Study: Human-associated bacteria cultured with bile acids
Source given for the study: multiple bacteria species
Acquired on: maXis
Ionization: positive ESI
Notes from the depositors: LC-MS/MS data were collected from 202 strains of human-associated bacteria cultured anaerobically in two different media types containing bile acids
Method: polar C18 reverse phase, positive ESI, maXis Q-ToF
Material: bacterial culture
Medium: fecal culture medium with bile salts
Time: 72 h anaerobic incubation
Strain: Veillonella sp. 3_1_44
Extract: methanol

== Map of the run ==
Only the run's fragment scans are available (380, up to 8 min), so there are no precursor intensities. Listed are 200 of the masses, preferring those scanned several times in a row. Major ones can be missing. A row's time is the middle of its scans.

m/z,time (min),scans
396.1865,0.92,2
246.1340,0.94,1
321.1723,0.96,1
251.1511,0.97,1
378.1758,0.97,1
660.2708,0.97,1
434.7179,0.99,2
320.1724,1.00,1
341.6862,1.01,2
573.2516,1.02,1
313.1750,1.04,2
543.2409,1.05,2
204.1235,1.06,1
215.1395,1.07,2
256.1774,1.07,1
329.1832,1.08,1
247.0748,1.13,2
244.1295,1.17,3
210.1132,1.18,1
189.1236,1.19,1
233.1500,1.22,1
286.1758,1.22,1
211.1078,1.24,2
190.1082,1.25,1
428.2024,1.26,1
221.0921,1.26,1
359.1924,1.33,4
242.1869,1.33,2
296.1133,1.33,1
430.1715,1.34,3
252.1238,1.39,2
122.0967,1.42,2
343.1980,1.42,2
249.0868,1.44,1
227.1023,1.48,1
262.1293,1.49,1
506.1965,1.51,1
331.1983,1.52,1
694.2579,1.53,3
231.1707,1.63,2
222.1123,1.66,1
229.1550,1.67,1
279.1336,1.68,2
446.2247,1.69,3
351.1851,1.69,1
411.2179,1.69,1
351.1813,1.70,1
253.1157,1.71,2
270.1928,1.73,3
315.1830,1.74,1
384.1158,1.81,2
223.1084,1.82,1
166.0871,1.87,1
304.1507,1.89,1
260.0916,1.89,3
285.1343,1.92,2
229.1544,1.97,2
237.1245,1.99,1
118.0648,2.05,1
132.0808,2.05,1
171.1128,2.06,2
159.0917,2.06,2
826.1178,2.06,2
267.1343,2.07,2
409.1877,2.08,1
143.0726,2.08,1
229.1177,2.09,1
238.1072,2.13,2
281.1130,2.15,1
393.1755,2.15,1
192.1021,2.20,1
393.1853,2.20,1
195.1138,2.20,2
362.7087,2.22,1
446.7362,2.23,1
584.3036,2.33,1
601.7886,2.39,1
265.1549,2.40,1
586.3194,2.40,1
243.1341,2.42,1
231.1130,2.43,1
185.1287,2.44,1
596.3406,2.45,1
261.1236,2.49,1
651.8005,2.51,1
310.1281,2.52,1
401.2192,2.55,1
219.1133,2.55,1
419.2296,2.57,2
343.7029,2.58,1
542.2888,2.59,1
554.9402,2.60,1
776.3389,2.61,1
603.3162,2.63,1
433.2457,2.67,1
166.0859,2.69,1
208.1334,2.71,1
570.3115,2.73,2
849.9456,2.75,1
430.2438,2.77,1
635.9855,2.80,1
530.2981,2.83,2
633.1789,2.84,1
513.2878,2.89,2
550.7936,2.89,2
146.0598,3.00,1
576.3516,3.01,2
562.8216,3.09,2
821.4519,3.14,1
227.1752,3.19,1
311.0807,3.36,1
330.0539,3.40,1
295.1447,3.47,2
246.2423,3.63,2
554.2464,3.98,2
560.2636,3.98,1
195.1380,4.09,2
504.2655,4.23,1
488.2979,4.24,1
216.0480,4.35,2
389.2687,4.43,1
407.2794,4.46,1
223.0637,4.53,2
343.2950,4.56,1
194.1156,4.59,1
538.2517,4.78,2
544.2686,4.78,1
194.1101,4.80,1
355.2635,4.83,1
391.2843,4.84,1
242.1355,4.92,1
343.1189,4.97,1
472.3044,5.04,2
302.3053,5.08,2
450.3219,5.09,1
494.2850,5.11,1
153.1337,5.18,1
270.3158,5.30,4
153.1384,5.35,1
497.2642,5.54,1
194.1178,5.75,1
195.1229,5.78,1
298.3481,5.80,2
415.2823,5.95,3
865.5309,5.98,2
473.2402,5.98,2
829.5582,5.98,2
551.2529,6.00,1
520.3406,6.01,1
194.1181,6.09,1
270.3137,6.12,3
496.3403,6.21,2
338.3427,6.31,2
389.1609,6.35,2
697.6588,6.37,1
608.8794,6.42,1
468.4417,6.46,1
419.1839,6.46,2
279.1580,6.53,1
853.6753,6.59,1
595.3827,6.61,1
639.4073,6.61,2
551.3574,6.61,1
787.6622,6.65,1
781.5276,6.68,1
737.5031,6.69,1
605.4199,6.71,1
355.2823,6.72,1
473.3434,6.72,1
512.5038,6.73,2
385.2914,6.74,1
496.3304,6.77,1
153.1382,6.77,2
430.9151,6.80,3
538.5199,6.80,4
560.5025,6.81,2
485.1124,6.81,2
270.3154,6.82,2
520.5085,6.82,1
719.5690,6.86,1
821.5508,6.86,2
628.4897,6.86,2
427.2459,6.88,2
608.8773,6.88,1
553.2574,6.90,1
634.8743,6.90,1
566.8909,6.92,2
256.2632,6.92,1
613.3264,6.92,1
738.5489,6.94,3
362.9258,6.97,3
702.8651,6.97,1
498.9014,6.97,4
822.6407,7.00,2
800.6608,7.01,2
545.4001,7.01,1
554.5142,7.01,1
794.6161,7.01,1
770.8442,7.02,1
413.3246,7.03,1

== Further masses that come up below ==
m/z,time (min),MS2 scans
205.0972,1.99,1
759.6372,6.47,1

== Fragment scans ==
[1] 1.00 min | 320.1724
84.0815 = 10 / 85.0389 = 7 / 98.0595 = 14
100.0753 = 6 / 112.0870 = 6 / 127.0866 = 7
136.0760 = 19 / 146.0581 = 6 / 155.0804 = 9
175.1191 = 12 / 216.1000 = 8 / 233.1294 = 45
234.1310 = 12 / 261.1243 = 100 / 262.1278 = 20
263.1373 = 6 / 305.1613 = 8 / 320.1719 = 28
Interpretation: [M+H]+ of C15H21N5O3; a weak lead is N=C(N)NCCCC1NC(=O)C(Cc2ccc(O)cc2)NC1=O or something close to it.

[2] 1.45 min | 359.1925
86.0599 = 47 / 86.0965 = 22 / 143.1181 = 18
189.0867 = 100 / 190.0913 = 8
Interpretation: Ion C15H27N4O6+, likely [M+H]+ of C15H26N4O6; structure open.
Chance of each structure for C15H26N4O6 [M+H]+: CC(C)CC(NC(=O)CN)C(=O)N1CC(O)CC1C(=O)NCC(=O)O (in silico) (10%); CCC(C)C(NC(=O)CN)C(=O)N1CC(O)CC1C(=O)NCC(=O)O (in silico) (4%); none of these (86%)

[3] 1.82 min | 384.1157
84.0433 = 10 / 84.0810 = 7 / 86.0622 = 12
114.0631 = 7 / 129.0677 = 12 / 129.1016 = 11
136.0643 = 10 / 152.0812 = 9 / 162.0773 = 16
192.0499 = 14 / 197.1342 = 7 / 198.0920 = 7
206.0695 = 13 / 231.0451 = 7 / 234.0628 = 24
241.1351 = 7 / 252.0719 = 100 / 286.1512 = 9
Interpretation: Likely S-N6-succinyladenosine, O=C(O)CC(Nc1ncnc2c1ncn2C1OC(CO)C(O)C1O)C(=O)O or a close isomer (C14H17N5O8, [M+H]+). Likely class: Purine nucleosides.
Chance of each structure for C14H17N5O8 [M+H]+: S-N6-succinyladenosine, O=C(O)CC(Nc1ncnc2c1ncn2C1OC(CO)C(O)C1O)C(=O)O (47%); none of these (53%)

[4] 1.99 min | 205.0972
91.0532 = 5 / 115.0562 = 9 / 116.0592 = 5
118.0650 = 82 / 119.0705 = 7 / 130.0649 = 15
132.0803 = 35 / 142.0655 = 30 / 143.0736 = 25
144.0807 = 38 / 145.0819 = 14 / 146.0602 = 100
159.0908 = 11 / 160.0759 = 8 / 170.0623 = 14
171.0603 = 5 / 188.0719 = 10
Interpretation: [M+H]+, C11H12N2O2, NC(Cc1c[nH]c2ccccc12)C(=O)O, Tryptophan [level 2]

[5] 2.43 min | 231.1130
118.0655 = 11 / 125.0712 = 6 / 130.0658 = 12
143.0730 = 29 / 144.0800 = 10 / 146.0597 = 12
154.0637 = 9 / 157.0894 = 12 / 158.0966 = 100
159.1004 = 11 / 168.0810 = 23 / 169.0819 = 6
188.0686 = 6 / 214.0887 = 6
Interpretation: C13H14N2O2, [M+H]+: Tetrahydroharman-3-carboxylic acid or an isomer (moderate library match). CC1NC(C(=O)O)Cc2c1[nH]c1ccccc21

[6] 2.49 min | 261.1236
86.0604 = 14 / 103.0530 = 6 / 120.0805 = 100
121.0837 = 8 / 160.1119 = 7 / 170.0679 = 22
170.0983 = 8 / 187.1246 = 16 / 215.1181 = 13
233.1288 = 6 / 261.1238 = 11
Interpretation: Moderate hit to cyclo(Phe-4-Hyp), O=C1NC(Cc2ccccc2)C(=O)N2CC(O)CC12; C14H16N2O3 as [M+H]+. The formula is firmer than the structure. Ambiguous: cyclo(-L-Phe-D-6-Hyp) (O=C1C(Cc2ccccc2)NC(=O)C2(O)CCCN12) fits too.

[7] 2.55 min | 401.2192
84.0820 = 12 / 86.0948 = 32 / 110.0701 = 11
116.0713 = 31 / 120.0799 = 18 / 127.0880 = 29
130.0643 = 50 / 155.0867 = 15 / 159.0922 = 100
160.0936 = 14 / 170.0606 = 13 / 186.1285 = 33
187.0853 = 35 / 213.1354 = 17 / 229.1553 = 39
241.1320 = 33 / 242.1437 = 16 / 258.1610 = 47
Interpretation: Likely CC(C)C(NC(=O)C(N)Cc1c[nH]c2ccccc12)C(=O)N1CCCC1C(=O)O or a close isomer (C21H28N4O4, [M+H]+).

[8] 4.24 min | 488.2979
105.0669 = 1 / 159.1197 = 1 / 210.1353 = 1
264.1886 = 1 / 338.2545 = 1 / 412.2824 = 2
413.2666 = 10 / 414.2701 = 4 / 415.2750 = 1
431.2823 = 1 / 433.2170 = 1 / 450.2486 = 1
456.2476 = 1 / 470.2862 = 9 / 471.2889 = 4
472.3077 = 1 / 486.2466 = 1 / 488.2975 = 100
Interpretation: [M+Na]+ of C26H43NO6; a weak lead is glycocholic acid, CC(CCC(=O)NCC(=O)O)C1CCC2C3C(O)CC4CC(O)CCC4(C)C3CC(O)C12C or something close to it. This scan alone may not settle the call.

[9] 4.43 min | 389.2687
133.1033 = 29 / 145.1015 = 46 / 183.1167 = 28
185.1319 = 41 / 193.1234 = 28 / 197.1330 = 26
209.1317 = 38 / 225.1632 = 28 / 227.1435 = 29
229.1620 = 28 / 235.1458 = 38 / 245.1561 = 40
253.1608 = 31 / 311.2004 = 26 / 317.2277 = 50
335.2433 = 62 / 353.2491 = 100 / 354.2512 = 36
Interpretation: Likely 7-Ketodeoxycholic acid, CC(CCC(=O)O)C1CCC2C3C(=O)CC4CC(O)CCC4(C)C3CC(O)C12C (C24H38O5, [M+H-H2O]+).

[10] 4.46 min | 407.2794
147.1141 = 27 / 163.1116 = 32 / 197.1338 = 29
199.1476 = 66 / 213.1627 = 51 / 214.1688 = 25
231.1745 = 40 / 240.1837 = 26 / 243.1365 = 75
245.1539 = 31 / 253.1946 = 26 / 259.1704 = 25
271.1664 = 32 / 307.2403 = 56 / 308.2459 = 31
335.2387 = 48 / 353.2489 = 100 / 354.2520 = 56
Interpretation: Likely 3-alpha-7-beta-12-keto, CC(CCC(=O)O)C1CCC2C3C(O)CC4CC(O)CCC4(C)C3CC(=O)C12C (C24H38O5, [M+H]+).

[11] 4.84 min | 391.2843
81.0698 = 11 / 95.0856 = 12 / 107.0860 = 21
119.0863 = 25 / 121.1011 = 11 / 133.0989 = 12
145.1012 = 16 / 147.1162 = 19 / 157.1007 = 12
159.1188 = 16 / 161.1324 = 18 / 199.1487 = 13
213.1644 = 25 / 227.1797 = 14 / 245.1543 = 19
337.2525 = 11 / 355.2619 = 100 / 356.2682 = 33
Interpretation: cholic acid, C24H40O5, [M+H-H2O]+, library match (level 2). SMILES C12C(O)CC3CC(O)CCC3(C)C1CC(O)C1(C)C(C(C)CCC(=O)O)CCC21

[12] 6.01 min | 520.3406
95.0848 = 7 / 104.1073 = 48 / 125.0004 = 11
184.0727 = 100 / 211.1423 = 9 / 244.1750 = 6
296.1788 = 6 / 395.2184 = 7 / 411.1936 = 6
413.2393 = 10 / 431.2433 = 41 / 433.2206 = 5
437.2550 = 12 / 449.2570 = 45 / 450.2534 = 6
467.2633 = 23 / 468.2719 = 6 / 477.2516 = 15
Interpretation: Fragments are those of a lysophosphatidylcholine. Mass fits LPC 18:2, C26H50NO7P, as [M+H]+.

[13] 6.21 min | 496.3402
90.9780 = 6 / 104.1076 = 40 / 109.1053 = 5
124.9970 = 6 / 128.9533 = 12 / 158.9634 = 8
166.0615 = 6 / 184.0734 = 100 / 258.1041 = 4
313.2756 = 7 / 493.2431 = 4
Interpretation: LPC 16:0, C24H50NO7P, [M+H]+; lysophosphatidylcholine by its class-specific fragments.

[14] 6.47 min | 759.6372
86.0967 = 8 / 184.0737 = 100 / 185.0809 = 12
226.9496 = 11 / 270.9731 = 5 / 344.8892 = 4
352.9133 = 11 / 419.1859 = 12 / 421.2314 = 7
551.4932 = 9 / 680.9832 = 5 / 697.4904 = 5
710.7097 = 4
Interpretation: [M+H]+ of SM 38:1;O2, C43H87N2O6P (rule-based lipid annotation).

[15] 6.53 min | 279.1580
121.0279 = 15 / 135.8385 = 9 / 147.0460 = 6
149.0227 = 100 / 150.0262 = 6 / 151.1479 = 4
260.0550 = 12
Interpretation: [M+H]+ of C16H22O4; a weak lead is Dibutyl phthalate, CCCCOC(=O)c1ccccc1C(=O)OCCCC or something close to it. Likely class: Benzene and substituted derivatives.

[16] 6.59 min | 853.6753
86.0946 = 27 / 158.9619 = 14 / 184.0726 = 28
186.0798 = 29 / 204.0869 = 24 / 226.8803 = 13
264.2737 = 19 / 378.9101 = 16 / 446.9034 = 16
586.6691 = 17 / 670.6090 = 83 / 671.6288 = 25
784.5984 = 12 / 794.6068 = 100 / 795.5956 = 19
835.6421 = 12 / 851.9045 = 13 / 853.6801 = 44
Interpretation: Probably SM 42:1;O3, C47H95N2O7P, as [M+Na]+. This scan alone may not settle the call.

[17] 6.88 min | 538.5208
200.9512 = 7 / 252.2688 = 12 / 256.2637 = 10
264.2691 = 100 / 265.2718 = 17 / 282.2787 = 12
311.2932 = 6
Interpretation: Fragments are those of a ceramide. Mass fits Cer 18:1;O2/16:0, C34H67NO3, as [M+H]+. Double-bond positions are not determined.

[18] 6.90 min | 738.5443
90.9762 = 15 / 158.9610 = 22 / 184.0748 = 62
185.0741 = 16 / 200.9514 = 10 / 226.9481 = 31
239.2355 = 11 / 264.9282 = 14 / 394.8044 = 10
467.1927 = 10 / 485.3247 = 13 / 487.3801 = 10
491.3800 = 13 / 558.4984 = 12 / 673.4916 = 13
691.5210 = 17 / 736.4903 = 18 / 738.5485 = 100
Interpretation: Level 3: PC O-34:5 | C42H76NO7P | [M+H]+.

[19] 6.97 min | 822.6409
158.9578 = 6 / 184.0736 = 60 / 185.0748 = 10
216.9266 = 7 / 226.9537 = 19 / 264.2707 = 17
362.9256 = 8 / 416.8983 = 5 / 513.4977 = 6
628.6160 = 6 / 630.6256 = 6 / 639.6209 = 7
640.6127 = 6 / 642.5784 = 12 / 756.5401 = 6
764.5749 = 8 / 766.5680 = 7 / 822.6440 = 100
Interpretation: Level 3: PC O-40:5 | C48H88NO7P | [M+H]+.

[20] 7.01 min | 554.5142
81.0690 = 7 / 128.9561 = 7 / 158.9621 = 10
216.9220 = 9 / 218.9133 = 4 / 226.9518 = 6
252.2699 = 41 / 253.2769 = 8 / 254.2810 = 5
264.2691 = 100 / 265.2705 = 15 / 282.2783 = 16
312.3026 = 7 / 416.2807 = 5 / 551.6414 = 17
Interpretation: Tentatively the lipid Cer 34:1;O3 (C34H67NO4, [M+H]+).

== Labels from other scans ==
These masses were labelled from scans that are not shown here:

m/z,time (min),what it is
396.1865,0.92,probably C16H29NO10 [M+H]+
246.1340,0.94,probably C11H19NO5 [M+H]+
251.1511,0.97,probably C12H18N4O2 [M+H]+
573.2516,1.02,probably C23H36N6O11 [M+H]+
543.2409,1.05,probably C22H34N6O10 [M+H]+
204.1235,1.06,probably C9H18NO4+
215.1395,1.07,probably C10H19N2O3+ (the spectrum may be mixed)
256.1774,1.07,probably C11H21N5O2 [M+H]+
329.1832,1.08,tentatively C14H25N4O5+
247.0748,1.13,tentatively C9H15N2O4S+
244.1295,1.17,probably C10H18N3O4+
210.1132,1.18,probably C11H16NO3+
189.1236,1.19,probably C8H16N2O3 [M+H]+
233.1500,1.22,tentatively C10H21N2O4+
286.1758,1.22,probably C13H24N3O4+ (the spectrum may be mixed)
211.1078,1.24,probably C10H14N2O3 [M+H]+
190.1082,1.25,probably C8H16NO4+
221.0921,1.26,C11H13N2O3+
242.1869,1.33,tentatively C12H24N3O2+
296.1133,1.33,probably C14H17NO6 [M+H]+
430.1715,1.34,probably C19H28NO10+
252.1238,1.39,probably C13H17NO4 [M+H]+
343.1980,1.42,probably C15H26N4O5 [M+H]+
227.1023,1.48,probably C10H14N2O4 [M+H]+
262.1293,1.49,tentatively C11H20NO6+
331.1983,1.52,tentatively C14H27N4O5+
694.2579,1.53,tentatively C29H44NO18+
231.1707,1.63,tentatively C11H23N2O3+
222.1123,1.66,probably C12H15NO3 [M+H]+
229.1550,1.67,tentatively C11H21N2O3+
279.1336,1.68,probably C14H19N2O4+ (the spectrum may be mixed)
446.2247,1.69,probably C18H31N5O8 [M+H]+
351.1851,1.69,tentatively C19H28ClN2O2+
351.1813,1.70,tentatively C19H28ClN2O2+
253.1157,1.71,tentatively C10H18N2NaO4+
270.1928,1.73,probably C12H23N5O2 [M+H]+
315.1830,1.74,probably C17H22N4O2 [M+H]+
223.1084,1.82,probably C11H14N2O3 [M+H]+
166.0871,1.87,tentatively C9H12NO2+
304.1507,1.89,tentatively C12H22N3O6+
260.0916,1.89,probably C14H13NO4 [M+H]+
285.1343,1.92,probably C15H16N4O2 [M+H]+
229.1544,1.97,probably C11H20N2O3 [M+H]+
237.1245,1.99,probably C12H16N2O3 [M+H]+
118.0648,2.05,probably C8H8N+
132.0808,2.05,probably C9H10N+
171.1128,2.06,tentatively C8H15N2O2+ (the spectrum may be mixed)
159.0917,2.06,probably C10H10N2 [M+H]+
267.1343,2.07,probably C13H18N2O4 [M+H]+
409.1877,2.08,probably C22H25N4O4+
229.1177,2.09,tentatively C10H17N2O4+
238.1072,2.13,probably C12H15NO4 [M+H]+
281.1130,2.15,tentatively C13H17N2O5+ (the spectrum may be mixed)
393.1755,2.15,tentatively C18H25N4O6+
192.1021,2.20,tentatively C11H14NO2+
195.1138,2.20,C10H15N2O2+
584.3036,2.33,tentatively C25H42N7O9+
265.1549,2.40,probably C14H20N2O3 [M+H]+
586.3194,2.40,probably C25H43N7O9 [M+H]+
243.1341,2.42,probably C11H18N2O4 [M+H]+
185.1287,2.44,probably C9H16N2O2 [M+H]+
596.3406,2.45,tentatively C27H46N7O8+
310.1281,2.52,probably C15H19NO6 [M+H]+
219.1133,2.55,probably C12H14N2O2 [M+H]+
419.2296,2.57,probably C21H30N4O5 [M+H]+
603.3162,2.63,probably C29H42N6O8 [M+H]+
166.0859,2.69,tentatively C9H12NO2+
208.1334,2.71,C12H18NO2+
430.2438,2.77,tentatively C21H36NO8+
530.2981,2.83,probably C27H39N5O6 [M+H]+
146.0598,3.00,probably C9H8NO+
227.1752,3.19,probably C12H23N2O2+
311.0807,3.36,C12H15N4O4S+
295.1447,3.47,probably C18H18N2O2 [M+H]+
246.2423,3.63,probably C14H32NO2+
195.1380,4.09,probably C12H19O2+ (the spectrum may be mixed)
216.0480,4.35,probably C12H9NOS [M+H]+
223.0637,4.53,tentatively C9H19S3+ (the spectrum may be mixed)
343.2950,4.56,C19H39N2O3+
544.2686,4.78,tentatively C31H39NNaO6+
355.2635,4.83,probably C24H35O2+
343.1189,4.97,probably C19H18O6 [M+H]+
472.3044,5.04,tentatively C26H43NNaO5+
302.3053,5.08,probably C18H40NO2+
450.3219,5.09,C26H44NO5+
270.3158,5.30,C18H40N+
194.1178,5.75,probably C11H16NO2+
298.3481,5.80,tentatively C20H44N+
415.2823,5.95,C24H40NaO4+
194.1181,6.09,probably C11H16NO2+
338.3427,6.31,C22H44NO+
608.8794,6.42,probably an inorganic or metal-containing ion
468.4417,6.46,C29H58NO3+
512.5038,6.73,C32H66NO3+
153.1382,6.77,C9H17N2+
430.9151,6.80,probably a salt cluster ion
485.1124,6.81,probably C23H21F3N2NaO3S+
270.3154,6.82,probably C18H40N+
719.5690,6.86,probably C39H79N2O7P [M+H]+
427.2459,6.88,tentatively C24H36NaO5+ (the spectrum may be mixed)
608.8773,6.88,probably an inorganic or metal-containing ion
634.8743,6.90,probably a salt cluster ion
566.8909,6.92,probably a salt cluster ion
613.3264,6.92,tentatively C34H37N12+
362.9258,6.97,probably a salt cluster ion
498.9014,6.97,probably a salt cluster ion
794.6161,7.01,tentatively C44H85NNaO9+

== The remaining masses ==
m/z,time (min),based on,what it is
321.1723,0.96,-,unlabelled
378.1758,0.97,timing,probably [M+H-H2O]+ of the molecule that gives 396.1865 (C16H29NO10)
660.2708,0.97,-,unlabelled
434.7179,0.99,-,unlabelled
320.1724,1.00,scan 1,"tentatively N=C(N)NCCCC1NC(=O)C(Cc2ccc(O)cc2)NC1=O or an isomer, C15H21N5O3 [M+H]+"
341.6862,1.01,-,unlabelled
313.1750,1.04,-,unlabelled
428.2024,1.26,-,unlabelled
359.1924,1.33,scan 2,probably C15H26N4O6 [M+H]+
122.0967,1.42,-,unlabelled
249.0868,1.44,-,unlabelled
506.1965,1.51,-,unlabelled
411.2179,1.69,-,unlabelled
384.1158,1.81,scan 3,"likely S-N6-succinyladenosine or an isomer, C14H17N5O8 [M+H]+"
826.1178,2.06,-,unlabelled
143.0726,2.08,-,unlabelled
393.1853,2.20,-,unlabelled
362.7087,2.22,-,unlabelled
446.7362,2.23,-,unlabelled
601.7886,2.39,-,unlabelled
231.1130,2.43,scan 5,"tentatively Tetrahydroharman-3-carboxylic acid or an isomer, C13H14N2O2 [M+H]+"
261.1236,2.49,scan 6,"tentatively cyclo(Phe-4-Hyp) or an isomer, C14H16N2O3 [M+H]+"
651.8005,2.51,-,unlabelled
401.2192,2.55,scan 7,"likely CC(C)C(NC(=O)C(N)Cc1c[nH]c2ccccc12)C(=O)N1CCCC1C(=O)O or an isomer, C21H28N4O4 [M+H]+"
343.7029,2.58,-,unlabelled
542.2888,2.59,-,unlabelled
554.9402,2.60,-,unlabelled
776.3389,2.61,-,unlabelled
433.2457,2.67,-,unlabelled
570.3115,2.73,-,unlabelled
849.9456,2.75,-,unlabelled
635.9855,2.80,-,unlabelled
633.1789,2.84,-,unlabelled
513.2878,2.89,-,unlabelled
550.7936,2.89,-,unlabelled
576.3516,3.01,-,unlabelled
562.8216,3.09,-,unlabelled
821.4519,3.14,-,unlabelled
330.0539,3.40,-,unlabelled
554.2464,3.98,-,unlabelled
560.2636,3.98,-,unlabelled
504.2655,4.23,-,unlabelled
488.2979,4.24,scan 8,"tentatively glycocholic acid or an isomer, C26H43NO6 [M+Na]+"
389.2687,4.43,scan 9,"likely 7-Ketodeoxycholic acid, C24H38O5 [M+H-H2O]+"
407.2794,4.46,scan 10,"likely 3-alpha-7-beta-12-keto, C24H38O5 [M+H]+"
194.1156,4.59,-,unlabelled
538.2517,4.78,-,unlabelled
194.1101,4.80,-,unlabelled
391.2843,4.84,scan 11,"putatively cholic acid, C24H40O5 [M+H-H2O]+"
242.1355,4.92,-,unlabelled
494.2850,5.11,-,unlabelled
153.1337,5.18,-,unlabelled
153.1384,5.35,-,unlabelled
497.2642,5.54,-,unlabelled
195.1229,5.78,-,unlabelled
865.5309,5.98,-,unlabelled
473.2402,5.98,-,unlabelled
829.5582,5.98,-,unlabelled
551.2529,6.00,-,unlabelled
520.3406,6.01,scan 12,"LPC 18:2, C26H50NO7P [M+H]+"
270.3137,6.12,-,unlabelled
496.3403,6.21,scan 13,"LPC 16:0, C24H50NO7P [M+H]+"
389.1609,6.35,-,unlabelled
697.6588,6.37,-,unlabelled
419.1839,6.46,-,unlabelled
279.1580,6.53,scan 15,"tentatively Dibutyl phthalate or an isomer, C16H22O4 [M+H]+, usually a lab contaminant"
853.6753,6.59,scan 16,"likely SM 42:1;O3, C47H95N2O7P [M+Na]+"
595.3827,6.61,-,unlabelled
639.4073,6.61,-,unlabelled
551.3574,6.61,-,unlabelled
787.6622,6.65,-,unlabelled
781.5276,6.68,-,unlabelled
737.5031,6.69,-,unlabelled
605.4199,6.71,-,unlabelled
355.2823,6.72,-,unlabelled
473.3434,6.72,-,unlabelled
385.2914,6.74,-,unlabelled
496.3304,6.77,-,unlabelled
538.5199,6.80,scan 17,"Cer 18:1;O2/16:0, C34H67NO3 [M+H]+"
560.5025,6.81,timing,probably [M+Na]+ of the molecule that gives 538.5199 (Cer 18:1;O2/16:0)
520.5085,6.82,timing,probably [M+H-H2O]+ of the molecule that gives 538.5199 (Cer 18:1;O2/16:0)
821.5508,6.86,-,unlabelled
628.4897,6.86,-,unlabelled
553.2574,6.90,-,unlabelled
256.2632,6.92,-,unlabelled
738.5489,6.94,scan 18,"PC O-34:5, C42H76NO7P [M+H]+"
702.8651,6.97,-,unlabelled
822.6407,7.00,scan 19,"PC O-40:5, C48H88NO7P [M+H]+"
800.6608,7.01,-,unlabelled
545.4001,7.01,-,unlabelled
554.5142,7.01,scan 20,"tentatively Cer 34:1;O3, C34H67NO4 [M+H]+"
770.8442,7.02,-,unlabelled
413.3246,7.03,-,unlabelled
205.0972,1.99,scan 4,"putatively Tryptophan, C11H12N2O2 [M+H]+"
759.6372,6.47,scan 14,"SM 38:1;O2, C43H87N2O6P [M+H]+"

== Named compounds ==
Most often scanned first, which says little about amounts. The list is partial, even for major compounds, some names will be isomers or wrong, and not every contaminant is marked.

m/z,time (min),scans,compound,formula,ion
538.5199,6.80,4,Cer 18:1;O2/16:0,C34H67NO3,[M+H]+
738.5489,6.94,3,PC O-34:5,C42H76NO7P,[M+H]+
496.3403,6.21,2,LPC 16:0,C24H50NO7P,[M+H]+
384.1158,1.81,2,likely S-N6-succinyladenosine or an isomer,C14H17N5O8,[M+H]+
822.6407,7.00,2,PC O-40:5,C48H88NO7P,[M+H]+
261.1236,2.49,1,tentatively cyclo(Phe-4-Hyp) or an isomer,C14H16N2O3,[M+H]+
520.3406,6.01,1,LPC 18:2,C26H50NO7P,[M+H]+
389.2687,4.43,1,likely 7-Ketodeoxycholic acid,C24H38O5,[M+H-H2O]+
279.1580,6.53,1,"tentatively Dibutyl phthalate or an isomer, usually a lab contaminant",C16H22O4,[M+H]+
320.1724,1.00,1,tentatively N=C(N)NCCCC1NC(=O)C(Cc2ccc(O)cc2)NC1=O or an isomer,C15H21N5O3,[M+H]+
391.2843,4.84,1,putatively cholic acid,C24H40O5,[M+H-H2O]+
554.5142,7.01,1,tentatively Cer 34:1;O3,C34H67NO4,[M+H]+
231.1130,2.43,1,tentatively Tetrahydroharman-3-carboxylic acid or an isomer,C13H14N2O2,[M+H]+
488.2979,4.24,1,tentatively glycocholic acid or an isomer,C26H43NO6,[M+Na]+
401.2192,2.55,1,likely CC(C)C(NC(=O)C(N)Cc1c[nH]c2ccccc12)C(=O)N1CCCC1C(=O)O or an isomer,C21H28N4O4,[M+H]+
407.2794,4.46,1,likely 3-alpha-7-beta-12-keto,C24H38O5,[M+H]+
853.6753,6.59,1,likely SM 42:1;O3,C47H95N2O7P,[M+Na]+
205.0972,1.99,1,putatively Tryptophan,C11H12N2O2,[M+H]+
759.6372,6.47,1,SM 38:1;O2,C43H87N2O6P,[M+H]+